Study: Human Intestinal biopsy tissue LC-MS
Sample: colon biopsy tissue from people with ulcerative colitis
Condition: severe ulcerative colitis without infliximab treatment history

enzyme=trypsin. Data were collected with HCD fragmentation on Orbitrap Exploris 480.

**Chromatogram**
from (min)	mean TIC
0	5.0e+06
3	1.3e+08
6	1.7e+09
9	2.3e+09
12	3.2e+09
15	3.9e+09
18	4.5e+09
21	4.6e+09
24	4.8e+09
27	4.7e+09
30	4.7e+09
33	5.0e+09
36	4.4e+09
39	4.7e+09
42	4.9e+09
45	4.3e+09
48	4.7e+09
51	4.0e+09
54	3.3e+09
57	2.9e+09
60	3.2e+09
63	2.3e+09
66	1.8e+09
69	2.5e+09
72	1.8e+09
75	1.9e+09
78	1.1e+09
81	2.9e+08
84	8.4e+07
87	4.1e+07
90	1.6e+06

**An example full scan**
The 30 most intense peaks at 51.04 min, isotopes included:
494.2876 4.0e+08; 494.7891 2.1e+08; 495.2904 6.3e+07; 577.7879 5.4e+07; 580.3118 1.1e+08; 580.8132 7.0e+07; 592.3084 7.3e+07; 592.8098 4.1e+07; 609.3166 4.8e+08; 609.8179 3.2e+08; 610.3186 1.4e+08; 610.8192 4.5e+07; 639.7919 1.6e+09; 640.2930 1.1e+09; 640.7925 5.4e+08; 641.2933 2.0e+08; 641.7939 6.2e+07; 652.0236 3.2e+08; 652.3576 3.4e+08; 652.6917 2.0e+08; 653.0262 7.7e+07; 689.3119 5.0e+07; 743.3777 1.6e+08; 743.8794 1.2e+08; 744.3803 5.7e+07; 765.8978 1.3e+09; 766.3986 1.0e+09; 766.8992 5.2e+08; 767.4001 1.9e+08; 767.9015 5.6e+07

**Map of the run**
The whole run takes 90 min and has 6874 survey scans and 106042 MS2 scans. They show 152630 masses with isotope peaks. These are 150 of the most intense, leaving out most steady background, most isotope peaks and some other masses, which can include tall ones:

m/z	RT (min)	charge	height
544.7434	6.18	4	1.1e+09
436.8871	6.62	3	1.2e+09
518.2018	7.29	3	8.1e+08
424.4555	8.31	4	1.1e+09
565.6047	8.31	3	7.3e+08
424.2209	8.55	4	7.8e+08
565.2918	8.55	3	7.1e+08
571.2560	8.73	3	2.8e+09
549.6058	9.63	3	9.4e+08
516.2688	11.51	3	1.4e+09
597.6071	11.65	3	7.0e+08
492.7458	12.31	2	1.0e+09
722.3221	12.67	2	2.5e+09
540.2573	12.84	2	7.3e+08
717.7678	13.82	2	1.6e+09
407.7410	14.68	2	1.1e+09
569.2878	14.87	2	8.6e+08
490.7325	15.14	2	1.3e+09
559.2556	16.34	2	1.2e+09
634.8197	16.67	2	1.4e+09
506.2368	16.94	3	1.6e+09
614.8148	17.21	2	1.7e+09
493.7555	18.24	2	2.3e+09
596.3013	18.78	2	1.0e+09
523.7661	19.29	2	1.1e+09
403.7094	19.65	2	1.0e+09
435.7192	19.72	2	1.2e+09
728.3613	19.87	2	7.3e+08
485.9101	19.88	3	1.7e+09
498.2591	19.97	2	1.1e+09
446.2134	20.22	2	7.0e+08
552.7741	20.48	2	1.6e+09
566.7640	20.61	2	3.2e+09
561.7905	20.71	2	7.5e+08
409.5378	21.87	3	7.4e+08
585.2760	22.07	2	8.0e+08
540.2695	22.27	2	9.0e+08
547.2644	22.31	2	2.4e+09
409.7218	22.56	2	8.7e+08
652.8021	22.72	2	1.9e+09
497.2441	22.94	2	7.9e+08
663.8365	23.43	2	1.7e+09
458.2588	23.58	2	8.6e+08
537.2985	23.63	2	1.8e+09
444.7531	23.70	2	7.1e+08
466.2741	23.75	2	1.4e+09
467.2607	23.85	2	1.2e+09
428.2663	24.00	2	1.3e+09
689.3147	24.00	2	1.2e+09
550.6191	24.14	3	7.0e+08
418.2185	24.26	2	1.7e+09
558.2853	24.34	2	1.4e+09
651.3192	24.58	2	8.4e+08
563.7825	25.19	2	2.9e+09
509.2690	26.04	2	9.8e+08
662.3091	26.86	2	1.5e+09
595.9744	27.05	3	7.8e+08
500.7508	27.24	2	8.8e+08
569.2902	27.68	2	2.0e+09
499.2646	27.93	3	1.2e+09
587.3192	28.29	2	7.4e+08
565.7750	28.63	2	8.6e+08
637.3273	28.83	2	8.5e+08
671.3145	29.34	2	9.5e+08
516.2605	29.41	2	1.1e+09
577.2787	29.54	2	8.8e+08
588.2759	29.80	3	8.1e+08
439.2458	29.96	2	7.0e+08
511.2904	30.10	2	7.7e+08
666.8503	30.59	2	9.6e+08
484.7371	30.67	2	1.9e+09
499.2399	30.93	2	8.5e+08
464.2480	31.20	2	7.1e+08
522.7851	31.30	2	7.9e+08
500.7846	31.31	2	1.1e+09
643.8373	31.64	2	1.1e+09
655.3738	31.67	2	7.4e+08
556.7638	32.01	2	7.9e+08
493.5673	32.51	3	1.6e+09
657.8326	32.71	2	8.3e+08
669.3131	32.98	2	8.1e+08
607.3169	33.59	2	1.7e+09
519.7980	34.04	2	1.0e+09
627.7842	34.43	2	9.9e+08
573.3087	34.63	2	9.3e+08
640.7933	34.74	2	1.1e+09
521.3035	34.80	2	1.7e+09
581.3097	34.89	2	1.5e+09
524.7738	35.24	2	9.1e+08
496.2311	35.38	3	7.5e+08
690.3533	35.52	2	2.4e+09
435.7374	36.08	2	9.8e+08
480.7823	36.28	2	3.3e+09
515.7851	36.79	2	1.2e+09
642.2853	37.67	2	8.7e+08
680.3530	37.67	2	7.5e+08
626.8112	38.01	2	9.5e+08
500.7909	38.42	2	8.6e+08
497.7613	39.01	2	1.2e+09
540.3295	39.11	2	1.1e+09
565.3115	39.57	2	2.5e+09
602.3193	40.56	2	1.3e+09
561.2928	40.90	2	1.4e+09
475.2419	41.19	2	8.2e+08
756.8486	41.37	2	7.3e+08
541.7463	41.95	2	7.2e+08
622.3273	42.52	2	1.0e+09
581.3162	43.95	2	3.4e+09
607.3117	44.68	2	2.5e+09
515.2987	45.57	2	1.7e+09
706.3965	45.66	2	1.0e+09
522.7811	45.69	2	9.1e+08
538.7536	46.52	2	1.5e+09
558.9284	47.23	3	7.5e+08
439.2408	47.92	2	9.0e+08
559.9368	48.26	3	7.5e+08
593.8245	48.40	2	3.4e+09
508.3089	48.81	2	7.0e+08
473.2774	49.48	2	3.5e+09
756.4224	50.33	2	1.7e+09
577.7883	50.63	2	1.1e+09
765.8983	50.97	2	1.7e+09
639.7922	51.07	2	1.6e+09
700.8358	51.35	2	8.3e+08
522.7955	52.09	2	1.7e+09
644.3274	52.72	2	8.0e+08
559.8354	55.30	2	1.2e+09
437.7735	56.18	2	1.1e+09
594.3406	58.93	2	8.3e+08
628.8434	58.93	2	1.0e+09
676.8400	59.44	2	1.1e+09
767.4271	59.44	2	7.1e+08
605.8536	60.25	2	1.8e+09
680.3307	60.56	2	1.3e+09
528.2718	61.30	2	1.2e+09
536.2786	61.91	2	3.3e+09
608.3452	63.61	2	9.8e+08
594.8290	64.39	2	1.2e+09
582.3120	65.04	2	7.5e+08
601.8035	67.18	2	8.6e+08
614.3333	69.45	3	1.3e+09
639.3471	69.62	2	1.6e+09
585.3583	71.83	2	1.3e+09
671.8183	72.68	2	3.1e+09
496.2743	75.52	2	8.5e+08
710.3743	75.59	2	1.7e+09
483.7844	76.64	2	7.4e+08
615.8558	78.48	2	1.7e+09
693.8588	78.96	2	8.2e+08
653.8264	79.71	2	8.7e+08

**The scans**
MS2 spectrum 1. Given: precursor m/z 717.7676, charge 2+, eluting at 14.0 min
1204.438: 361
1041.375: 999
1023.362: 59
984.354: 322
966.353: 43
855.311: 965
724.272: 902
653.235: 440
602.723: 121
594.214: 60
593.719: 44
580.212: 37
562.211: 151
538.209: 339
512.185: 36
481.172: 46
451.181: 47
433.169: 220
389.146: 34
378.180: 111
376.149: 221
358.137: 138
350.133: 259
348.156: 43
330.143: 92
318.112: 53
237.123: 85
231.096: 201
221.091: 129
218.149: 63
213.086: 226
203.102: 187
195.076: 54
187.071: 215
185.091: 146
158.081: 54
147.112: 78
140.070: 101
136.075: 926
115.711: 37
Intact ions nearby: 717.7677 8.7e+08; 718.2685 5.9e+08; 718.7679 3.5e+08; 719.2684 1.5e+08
Candidates:
- ETYGEMADC[+57.0215]C[+57.0215]AK, 0.99
Peak annotations:
147.112,y1
218.149,y2
378.180,y3
538.209,y4
653.235,y5
724.272,y6
855.311,y7
984.354,y8
1041.375,y9
1204.438,y10
602.723,y10 2+
231.096,b2
451.181,b4
966.353,y8-H2O
1023.362,y9-H2O
512.185,y9-H2O 2+
593.719,y10-H2O 2+
594.214,y10-NH3 2+
213.086,b2-H2O
376.149,b3-H2O
433.169,b4-H2O
562.211,b5-H2O
203.102,a2
187.071,int. GE
221.091,int. YG
318.112,int. GEM
350.133,int. YGE
389.146,int. GEMA
481.172,int. YGEM
136.075,imm. Y

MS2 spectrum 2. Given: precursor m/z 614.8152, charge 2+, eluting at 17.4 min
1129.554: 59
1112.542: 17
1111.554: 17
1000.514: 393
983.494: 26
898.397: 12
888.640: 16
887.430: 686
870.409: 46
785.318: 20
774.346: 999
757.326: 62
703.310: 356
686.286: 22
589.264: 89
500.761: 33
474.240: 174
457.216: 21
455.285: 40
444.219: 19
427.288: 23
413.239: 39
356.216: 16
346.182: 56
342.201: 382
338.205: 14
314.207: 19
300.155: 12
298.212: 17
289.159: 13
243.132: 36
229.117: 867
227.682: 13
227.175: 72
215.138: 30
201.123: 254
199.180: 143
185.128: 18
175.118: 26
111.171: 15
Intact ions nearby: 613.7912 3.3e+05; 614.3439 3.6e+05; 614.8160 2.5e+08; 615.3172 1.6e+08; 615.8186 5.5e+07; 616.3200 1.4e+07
Candidates:
- VEIIANDQGNR, 0.60
- VEILANDQGNR, 0.35
Peak annotations for the leading candidate:
175.118,y1
289.159,y2
346.182,y3
474.240,y4
589.264,y5
703.310,y6
774.346,y7
887.430,y8
444.219,y8 2+
1000.514,y9
500.761,y9 2+
1129.554,y10
229.117,b2
342.201,b3
455.285,b4
457.216,y4-NH3
686.286,y6-NH3
757.326,y7-NH3
870.409,y8-NH3
983.494,y9-NH3
1111.554,y10-H2O
201.123,a2
314.207,a3
427.288,a4
185.128,int. IA
199.180,int. II-CO
215.138,int. EI-CO
227.175,int. II
243.132,int. EI
298.212,int. IIA
338.205,int. EII-H2O
356.216,int. EII

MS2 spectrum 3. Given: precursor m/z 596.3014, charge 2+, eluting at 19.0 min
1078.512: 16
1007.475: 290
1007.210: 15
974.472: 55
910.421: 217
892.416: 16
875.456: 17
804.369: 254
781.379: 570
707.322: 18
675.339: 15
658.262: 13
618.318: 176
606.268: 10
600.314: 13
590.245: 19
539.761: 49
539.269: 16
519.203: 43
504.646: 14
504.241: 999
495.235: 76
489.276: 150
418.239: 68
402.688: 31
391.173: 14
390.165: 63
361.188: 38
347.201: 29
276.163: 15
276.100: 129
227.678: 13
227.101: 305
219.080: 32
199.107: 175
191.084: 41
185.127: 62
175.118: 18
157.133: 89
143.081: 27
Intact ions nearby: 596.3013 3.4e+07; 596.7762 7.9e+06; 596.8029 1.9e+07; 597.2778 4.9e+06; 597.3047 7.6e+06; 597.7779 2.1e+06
Candidates:
- LAPEYEAAATR, 0.99
Peak annotations:
175.118,y1
276.163,y2
347.201,y3
418.239,y4
489.276,y5
618.318,y6
781.379,y7
910.421,y8
1007.475,y9
504.241,y9 2+
1078.512,y10
539.761,y10 2+
185.127,b2
892.416,y8-H2O
495.235,y9-H2O 2+
157.133,a2
143.081,int. AA
199.107,int. PE-CO
227.101,int. PE
390.165,int. PEY
519.203,int. PEYE
590.245,int. PEYEA
Likely also present: SMGLPTSDEQK/2 at m/z 596.78, with b2 219.080, b3 276.100, y5 606.268, y6 707.322, y7 804.369, y9 974.472

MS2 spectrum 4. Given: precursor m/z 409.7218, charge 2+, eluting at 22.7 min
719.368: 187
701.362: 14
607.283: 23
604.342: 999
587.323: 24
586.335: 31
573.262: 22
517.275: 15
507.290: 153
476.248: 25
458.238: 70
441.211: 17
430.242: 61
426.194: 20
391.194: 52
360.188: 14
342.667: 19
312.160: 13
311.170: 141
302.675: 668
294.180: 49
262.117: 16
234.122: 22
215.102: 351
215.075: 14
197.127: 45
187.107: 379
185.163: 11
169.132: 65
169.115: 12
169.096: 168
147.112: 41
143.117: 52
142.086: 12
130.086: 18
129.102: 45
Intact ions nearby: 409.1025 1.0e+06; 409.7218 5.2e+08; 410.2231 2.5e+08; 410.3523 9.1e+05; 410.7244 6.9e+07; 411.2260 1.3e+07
Candidates:
- VDPVNFK, 0.99
Peak annotations:
147.112,y1
294.180,y2
507.290,y4
604.342,y5
302.675,y5 2+
719.368,y6
360.188,y6 2+
215.102,b2
129.102,y1-H2O
130.086,y1-NH3
391.194,y3-NH3
701.362,y6-H2O
187.107,a2
169.132,int. PV-CO
197.127,int. PV
234.122,int. NF-CO
262.117,int. NF
311.170,int. PVN
426.194,int. DPVN
458.238,int. PVNF

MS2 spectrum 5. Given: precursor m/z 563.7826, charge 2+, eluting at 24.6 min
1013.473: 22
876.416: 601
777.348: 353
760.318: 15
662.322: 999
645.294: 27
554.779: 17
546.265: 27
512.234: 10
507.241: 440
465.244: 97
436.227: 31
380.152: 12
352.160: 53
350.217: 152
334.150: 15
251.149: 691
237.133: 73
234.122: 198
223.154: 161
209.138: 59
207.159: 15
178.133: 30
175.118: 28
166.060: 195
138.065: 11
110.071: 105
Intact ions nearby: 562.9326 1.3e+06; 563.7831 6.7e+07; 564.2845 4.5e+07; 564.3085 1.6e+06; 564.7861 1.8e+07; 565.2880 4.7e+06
Candidates:
- LHVDPENFR, 0.99
Peak annotations:
175.118,y1
436.227,y3
662.322,y5
777.348,y6
876.416,y7
1013.473,y8
507.241,y8 2+
251.149,b2
350.217,b3
465.244,b4
645.294,y5-NH3
760.318,y6-NH3
223.154,a2
554.779,precursor-H2O 2+
209.138,int. HV-CO
237.133,int. HV
352.160,int. HVD
110.071,imm. H

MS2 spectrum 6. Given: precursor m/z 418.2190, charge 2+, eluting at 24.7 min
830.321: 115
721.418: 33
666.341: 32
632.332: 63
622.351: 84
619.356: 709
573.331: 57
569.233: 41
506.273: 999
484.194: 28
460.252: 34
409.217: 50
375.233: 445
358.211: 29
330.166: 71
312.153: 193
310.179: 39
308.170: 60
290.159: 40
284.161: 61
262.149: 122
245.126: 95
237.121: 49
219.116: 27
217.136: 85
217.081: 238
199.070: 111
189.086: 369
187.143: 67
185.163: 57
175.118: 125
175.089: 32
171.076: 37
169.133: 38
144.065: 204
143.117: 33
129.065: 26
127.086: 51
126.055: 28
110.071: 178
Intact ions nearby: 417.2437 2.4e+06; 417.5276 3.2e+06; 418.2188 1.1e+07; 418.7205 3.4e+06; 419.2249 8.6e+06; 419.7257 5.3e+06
Candidates:
- DTLMISR, 0.98
Peak annotations:
175.118,y1
262.149,y2
375.233,y3
506.273,y4
619.356,y5
310.179,y5 2+
217.081,b2
330.166,b3
245.126,y2-NH3
199.070,b2-H2O
312.153,b3-H2O
189.086,a2
409.217,precursor-H2O 2+
358.211,int. LMI

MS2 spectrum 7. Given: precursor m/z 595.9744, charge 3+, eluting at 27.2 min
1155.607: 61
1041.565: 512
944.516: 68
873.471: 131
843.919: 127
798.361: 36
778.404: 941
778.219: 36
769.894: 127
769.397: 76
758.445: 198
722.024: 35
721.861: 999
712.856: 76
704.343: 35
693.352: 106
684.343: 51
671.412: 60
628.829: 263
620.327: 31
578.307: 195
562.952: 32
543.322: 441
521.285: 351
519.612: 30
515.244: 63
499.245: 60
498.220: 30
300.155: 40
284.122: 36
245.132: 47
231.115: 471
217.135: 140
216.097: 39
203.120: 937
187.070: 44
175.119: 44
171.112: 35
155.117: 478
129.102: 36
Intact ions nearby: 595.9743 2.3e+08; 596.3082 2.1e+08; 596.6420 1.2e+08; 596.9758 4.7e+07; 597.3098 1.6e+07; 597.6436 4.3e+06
Candidates:
- VMLGETNPADSKPGTIR, 0.99
Peak annotations:
175.119,y1
543.322,y5
671.412,y6
758.445,y7
873.471,y8
944.516,y9
1041.565,y10
521.285,y10 2+
1155.607,y11
578.307,y11 2+
628.829,y12 2+
693.352,y13 2+
721.861,y14 2+
778.404,y15 2+
843.919,y16 2+
562.952,y16 3+
231.115,b2
684.343,y13-H2O 2+
712.856,y14-H2O 2+
769.397,y15-H2O 2+
769.894,y15-NH3 2+
203.120,a2
171.112,int. LG
187.070,int. GE
216.097,int. TN
217.135,int. ML-CO
245.132,int. ML
284.122,int. PAD
300.155,int. LGE
499.245,int. PADSK

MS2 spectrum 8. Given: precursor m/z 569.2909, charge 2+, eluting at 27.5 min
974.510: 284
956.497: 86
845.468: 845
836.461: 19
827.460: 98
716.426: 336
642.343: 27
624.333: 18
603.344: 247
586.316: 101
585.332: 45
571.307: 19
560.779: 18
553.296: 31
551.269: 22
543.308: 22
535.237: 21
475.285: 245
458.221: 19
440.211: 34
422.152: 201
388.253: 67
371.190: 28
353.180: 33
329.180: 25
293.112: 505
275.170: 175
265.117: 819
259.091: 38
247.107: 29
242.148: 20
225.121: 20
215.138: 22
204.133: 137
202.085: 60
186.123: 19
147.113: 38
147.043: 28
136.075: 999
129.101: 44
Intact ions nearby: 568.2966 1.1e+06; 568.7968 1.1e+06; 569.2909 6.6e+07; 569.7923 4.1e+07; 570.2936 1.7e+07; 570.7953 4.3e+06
Candidates:
- YEELQSLAGK, 0.99
Peak annotations:
147.113,y1
204.133,y2
275.170,y3
388.253,y4
475.285,y5
603.344,y6
716.426,y7
845.468,y8
974.510,y9
293.112,b2
422.152,b3
535.237,b4
129.101,y1-H2O
186.123,y2-H2O
585.332,y6-H2O
586.316,y6-NH3
827.460,y8-H2O
956.497,y9-H2O
265.117,a2
560.779,precursor-NH3 2+
242.148,int. LQ
259.091,int. EE
329.180,int. LQS
353.180,int. ELQ-H2O
371.190,int. ELQ
458.221,int. ELQS
136.075,imm. Y

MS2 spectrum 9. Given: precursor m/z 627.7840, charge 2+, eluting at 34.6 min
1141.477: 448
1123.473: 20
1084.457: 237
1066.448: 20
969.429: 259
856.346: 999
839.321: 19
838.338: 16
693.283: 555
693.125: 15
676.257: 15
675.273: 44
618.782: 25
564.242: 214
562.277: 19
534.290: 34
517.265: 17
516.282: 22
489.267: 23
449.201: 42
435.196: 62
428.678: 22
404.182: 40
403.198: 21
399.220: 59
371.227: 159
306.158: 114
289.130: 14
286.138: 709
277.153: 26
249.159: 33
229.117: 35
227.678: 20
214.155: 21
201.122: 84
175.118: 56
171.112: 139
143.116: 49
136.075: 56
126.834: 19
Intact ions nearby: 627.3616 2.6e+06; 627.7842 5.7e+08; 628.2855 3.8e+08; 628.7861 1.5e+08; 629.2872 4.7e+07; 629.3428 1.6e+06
Candidates:
- LGDLYEEEMR, 0.99
Peak annotations:
175.118,y1
306.158,y2
435.196,y3
564.242,y4
693.283,y5
856.346,y6
428.678,y6 2+
969.429,y7
1084.457,y8
1141.477,y9
171.112,b2
286.138,b3
399.220,b4
289.130,y2-NH3
675.273,y5-H2O
676.257,y5-NH3
838.338,y6-H2O
839.321,y6-NH3
1066.448,y8-H2O
1123.473,y9-H2O
143.116,a2
371.227,a4
618.782,precursor-H2O 2+
201.122,int. DL-CO
229.117,int. DL
249.159,int. LY-CO
277.153,int. LY
449.201,int. GDLY
136.075,imm. Y

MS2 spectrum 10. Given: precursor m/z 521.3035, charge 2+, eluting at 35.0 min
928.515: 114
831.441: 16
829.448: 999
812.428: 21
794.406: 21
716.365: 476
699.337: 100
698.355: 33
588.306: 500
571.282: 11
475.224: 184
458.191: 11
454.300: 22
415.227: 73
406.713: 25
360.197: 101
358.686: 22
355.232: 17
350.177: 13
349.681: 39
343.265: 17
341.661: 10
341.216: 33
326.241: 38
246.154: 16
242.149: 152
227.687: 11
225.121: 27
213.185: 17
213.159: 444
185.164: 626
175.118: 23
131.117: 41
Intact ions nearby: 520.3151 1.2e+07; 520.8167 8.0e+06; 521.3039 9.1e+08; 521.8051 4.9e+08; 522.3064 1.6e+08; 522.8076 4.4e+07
Candidates:
- IVLQIDNAR, 0.99
Peak annotations:
175.118,y1
246.154,y2
360.197,y3
475.224,y4
588.306,y5
716.365,y6
358.686,y6 2+
829.448,y7
415.227,y7 2+
928.515,y8
213.159,b2
326.241,b3
454.300,b4
571.282,y5-NH3
698.355,y6-H2O
699.337,y6-NH3
349.681,y6-H2O 2+
812.428,y7-NH3
406.713,y7-NH3 2+
185.164,a2
242.149,int. LQ
341.216,int. VLQ
355.232,int. LQI

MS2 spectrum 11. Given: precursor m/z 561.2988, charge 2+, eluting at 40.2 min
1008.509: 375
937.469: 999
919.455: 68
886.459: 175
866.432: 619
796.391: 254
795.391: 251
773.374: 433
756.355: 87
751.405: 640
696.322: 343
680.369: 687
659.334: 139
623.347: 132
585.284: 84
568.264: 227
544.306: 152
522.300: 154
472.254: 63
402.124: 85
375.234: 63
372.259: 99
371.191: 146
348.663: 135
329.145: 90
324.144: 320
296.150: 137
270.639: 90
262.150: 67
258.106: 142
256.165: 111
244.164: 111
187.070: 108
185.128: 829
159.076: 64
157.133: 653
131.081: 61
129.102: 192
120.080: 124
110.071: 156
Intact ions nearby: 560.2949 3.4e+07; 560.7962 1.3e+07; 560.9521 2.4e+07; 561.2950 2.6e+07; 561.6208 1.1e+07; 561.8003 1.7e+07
Candidates:
- LAADAGTFLSR, 0.99
Peak annotations:
262.150,y2
375.234,y3
522.300,y4
623.347,y5
680.369,y6
751.405,y7
866.432,y8
937.469,y9
1008.509,y10
185.128,b2
256.165,b3
371.191,b4
919.455,y9-H2O
157.133,a2
131.081,int. GT-CO
159.076,int. GT
187.070,int. AD
258.106,int. AAD
329.145,int. AADA
120.080,imm. F

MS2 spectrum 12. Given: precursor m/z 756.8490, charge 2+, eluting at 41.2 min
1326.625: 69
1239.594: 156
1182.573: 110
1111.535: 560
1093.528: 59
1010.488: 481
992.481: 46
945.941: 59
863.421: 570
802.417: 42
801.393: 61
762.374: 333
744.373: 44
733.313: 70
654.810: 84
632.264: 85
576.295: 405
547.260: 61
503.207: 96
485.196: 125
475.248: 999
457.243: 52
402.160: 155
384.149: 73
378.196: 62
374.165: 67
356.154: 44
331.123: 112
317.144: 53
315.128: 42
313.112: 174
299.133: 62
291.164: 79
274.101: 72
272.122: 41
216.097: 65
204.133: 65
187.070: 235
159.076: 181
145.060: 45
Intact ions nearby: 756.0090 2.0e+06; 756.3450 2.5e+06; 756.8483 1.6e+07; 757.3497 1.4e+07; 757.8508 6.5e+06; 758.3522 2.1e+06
Candidates:
- DASGATFTWTPSSGK, 0.99
Peak annotations:
204.133,y2
291.164,y3
378.196,y4
475.248,y5
576.295,y6
762.374,y7
863.421,y8
1010.488,y9
1111.535,y10
1182.573,y11
1239.594,y12
1326.625,y13
187.070,b2
274.101,b3
331.123,b4
402.160,b5
503.207,b6
457.243,y5-H2O
992.481,y9-H2O
1093.528,y10-H2O
654.810,y13-H2O 2+
313.112,b4-H2O
384.149,b5-H2O
485.196,b6-H2O
632.264,b7-H2O
733.313,b8-H2O
159.076,a2
374.165,a5
145.060,int. SG
216.097,int. ASG
272.122,int. PSS
317.144,int. SGAT

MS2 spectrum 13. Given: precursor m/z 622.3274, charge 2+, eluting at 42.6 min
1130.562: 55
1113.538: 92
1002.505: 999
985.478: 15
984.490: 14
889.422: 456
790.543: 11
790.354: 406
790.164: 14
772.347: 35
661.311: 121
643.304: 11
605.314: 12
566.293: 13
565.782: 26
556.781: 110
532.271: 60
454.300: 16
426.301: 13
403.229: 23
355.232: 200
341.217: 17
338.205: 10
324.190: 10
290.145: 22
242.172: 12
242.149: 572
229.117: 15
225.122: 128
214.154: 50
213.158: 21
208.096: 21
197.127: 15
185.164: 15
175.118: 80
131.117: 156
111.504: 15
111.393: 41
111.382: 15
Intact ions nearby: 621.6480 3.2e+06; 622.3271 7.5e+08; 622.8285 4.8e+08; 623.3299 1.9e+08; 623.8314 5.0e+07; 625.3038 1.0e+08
Candidates:
- IQLVEEELDR, 0.99
Peak annotations:
175.118,y1
290.145,y2
403.229,y3
532.271,y4
661.311,y5
790.354,y6
889.422,y7
1002.505,y8
1130.562,y9
565.782,y9 2+
242.149,b2
355.232,b3
454.300,b4
643.304,y5-H2O
772.347,y6-H2O
984.490,y8-H2O
985.478,y8-NH3
1113.538,y9-NH3
556.781,y9-H2O 2+
225.122,b2-NH3
338.205,b3-NH3
214.154,a2
185.164,int. LV-CO
213.158,int. LV
229.117,int. VE
341.217,int. QLV

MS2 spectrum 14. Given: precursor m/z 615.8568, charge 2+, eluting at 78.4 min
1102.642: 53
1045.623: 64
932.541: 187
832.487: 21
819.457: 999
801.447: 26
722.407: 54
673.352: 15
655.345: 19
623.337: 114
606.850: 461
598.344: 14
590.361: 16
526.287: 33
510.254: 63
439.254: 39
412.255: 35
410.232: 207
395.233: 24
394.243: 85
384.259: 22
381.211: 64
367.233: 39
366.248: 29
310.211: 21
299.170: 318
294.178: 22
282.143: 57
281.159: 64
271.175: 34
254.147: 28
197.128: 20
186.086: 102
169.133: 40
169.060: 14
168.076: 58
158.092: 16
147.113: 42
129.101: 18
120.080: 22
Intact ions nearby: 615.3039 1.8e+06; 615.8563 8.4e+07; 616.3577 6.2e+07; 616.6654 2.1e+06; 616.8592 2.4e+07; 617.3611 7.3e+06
Candidates:
- QGLLPVLESFK, 0.99
Peak annotations:
147.113,y1
294.178,y2
381.211,y3
510.254,y4
623.337,y5
722.407,y6
819.457,y7
410.232,y7 2+
932.541,y8
1045.623,y9
1102.642,y10
186.086,b2
299.170,b3
412.255,b4
129.101,y1-H2O
801.447,y7-H2O
168.076,b2-H2O
169.060,b2-NH3
281.159,b3-H2O
282.143,b3-NH3
394.243,b4-H2O
590.361,b6-H2O
832.487,b8-H2O
158.092,a2
271.175,a3
384.259,a4
606.850,precursor-H2O 2+
169.133,int. PV-CO
197.128,int. PV
310.211,int. LPV
439.254,int. PVLE
526.287,int. PVLES
673.352,int. PVLESF
120.080,imm. F

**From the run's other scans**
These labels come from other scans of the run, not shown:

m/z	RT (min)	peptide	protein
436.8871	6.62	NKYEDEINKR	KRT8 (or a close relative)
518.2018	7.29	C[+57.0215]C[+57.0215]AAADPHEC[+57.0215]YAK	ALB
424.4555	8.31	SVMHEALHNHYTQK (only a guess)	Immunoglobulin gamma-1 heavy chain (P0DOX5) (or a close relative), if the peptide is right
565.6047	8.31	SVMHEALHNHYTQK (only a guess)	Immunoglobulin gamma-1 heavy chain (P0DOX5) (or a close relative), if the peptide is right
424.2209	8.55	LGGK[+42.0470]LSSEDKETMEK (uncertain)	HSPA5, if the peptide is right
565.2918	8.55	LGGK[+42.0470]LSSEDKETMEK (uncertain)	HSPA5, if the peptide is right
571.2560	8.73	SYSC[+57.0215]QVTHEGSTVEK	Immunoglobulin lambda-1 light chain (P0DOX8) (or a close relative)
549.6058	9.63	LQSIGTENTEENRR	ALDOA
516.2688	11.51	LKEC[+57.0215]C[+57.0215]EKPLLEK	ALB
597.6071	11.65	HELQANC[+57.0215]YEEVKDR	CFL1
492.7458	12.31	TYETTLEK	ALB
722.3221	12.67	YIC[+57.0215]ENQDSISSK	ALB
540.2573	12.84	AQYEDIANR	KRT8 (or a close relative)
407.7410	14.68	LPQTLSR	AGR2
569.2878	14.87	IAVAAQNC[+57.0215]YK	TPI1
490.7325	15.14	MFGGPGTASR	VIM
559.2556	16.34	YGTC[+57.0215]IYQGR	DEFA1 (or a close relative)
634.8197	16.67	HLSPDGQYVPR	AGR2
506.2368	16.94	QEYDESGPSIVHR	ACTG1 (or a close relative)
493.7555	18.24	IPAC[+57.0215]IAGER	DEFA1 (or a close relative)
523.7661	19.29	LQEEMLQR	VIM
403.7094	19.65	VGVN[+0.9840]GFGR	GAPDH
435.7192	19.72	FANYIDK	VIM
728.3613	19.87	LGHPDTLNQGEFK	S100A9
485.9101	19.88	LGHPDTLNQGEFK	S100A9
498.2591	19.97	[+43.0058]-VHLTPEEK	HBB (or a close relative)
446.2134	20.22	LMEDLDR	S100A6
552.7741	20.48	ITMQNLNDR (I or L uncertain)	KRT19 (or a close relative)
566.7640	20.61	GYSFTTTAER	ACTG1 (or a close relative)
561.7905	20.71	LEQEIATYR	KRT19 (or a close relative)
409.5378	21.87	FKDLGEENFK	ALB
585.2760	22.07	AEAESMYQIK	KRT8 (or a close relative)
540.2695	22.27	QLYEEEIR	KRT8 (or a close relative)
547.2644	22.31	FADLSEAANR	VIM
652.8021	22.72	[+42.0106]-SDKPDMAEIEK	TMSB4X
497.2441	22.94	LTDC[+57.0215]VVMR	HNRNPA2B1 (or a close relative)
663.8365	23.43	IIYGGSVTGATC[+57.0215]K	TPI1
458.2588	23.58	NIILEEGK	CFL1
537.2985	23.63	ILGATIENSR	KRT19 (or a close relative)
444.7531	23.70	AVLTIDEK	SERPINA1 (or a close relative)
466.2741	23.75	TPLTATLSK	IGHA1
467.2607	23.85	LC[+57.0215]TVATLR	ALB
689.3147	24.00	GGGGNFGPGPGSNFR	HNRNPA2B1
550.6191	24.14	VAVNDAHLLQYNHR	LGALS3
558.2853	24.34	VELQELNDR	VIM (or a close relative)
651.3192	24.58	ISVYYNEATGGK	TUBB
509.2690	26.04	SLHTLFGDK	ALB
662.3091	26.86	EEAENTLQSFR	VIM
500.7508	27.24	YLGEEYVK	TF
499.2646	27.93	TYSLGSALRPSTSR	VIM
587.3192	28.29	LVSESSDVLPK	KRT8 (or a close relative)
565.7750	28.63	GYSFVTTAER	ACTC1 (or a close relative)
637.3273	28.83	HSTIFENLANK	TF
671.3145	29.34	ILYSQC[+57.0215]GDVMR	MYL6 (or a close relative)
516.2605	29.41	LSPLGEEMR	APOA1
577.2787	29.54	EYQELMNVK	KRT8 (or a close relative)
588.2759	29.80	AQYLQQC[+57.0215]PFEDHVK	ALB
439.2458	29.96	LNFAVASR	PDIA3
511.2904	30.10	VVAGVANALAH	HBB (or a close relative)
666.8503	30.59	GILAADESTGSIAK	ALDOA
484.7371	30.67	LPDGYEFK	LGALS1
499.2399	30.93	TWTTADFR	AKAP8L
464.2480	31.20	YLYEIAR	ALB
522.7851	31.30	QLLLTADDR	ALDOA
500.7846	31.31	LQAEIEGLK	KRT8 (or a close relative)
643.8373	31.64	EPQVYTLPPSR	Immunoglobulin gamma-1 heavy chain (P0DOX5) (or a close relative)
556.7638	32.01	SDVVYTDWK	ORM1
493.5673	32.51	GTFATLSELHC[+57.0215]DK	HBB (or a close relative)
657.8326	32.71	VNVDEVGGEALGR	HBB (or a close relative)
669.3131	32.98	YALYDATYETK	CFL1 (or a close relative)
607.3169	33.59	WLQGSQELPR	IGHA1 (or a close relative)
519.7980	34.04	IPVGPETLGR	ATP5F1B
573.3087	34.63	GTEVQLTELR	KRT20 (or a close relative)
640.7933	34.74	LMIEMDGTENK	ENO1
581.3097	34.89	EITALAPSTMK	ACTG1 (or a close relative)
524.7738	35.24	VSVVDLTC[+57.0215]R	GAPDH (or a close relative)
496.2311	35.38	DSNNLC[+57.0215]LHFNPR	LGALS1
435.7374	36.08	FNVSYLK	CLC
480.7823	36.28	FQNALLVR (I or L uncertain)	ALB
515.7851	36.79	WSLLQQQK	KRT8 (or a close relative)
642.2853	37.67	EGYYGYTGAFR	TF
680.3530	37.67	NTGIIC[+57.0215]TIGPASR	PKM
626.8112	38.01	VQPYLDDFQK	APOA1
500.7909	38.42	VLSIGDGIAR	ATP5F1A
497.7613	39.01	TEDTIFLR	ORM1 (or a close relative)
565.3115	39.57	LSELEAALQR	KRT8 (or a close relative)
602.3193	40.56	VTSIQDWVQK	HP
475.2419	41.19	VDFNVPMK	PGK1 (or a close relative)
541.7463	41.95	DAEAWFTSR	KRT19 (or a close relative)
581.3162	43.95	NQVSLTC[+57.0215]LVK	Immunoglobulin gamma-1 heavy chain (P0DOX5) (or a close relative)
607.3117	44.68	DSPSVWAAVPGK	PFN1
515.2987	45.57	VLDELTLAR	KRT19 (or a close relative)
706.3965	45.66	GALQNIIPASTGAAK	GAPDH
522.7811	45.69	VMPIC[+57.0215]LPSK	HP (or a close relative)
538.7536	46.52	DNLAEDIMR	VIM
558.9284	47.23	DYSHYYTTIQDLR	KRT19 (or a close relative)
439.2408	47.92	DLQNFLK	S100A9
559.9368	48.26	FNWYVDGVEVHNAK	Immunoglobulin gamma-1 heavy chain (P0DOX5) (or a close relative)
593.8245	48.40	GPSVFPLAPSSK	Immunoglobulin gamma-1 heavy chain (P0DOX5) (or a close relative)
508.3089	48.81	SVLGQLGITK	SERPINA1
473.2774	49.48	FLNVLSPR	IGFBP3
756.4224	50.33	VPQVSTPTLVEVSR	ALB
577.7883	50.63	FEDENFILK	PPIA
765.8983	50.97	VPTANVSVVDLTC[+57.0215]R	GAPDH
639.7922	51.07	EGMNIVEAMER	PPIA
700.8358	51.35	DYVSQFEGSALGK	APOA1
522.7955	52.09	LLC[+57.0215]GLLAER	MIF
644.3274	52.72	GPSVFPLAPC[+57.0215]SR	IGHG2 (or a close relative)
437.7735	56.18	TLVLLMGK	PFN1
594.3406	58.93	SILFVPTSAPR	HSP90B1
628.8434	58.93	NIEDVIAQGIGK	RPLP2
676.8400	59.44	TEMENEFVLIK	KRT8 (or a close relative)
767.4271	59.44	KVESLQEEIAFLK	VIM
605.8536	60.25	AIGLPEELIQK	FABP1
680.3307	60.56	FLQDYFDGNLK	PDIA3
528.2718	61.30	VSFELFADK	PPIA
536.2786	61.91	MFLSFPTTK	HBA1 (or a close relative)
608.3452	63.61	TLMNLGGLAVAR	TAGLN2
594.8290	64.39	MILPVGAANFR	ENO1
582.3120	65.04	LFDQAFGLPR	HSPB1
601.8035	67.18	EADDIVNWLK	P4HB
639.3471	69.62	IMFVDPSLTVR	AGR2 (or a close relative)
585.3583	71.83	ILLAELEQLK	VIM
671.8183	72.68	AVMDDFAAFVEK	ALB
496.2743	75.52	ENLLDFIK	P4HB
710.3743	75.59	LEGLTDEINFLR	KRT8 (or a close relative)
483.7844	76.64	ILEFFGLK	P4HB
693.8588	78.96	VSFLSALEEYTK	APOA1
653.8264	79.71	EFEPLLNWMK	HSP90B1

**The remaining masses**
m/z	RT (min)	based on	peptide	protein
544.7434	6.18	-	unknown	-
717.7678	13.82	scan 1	ETYGEMADC[+57.0215]C[+57.0215]AK	ALB
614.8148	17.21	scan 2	VEIIANDQGNR (I or L uncertain)	HSPA5 (or a close relative)
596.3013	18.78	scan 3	LAPEYEAAATR	PDIA3
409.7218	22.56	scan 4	VDPVNFK	HBA1 (or a close relative)
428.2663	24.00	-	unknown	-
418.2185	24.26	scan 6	DTLMISR	Immunoglobulin gamma-1 heavy chain (P0DOX5) (or a close relative)
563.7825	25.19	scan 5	LHVDPENFR	HBB (or a close relative)
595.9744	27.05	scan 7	VMLGETNPADSKPGTIR	NME2 (or a close relative)
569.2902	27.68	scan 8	YEELQSLAGK	KRT8 (or a close relative)
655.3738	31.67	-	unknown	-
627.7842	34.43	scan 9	LGDLYEEEMR	VIM
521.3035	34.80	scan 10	IVLQIDNAR	KRT19 (or a close relative)
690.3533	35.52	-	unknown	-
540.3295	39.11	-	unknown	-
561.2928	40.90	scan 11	LAADAGTFLSR	SH3GLB1
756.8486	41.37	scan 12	DASGATFTWTPSSGK	Immunoglobulin alpha-2 heavy chain (P0DOX2) (or a close relative)
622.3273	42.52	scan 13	IQLVEEELDR	TPM4 (or a close relative)
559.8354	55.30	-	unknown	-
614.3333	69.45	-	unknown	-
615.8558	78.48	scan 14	QGLLPVLESFK	APOA1

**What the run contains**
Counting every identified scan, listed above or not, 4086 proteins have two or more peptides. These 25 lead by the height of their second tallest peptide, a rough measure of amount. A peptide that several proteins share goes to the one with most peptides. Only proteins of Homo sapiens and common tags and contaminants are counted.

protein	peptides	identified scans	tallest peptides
Immunoglobulin gamma-1 heavy chain (P0DOX5)	96	291	3.4e+09 3.4e+09 1.7e+09
Albumin (ALB, P02768)	156	544	3.3e+09 3.1e+09 2.6e+09
Hemoglobin subunit beta (HBB, P68871)	47	453	3.7e+09 2.9e+09 2.2e+09
Actin, cytoplasmic 2 (ACTG1, P63261) (or a close relative)	92	378	3.2e+09 2.3e+09 2.1e+09
Keratin, type II cytoskeletal 8 (KRT8, P05787)	64	173	2.5e+09 2.0e+09 1.7e+09
Hemoglobin subunit alpha (HBA1, P69905)	57	336	3.3e+09 1.7e+09 1.3e+09
Keratin, type I cytoskeletal 19 (KRT19, P08727)	63	187	1.8e+09 1.7e+09 1.7e+09
Vimentin (VIM, P08670)	90	286	2.4e+09 1.6e+09 1.5e+09
Immunoglobulin heavy constant alpha 1 (IGHA1, P01876)	52	156	1.7e+09 1.4e+09 1.2e+09
Anterior gradient protein 2 homolog (AGR2, O95994)	44	146	1.6e+09 1.4e+09 1.1e+09
Peptidyl-prolyl cis-trans isomerase A (PPIA, P62937)	35	149	1.6e+09 1.2e+09 1.1e+09
Neutrophil defensin 1 (DEFA1, P59665) (or a close relative)	4	27	2.3e+09 1.2e+09 5.6e+07
Endoplasmic reticulum chaperone BiP (HSPA5, P11021)	66	147	1.7e+09 1.1e+09 7.8e+08
Alpha-enolase (ENO1, P06733)	46	100	1.2e+09 1.1e+09 5.0e+08
Profilin-1 (PFN1, P07737)	29	97	2.5e+09 1.1e+09 3.6e+08
Apolipoprotein A-I (APOA1, P02647)	42	96	1.7e+09 1.1e+09 9.5e+08
Glyceraldehyde-3-phosphate dehydrogenase (GAPDH, P04406)	78	244	1.7e+09 1.0e+09 1.0e+09
Protein disulfide-isomerase A3 (PDIA3, P30101)	79	145	1.3e+09 1.0e+09 7.0e+08
Triosephosphate isomerase (TPI1, P60174)	44	107	1.7e+09 9.5e+08 8.6e+08
Fructose-bisphosphate aldolase A (ALDOA, P04075)	59	116	9.6e+08 9.4e+08 7.9e+08
Haptoglobin (HP, P00738)	61	132	1.3e+09 9.1e+08 5.6e+08
Protein S100-A9 (S100A9, P06702)	27	67	1.7e+09 9.0e+08 5.4e+08
Serotransferrin (TF, P02787)	99	191	8.8e+08 8.7e+08 8.5e+08
Protein disulfide-isomerase (P4HB, P07237)	71	155	8.6e+08 8.5e+08 7.4e+08
Endoplasmin (HSP90B1, P14625)	80	162	8.7e+08 8.3e+08 6.1e+08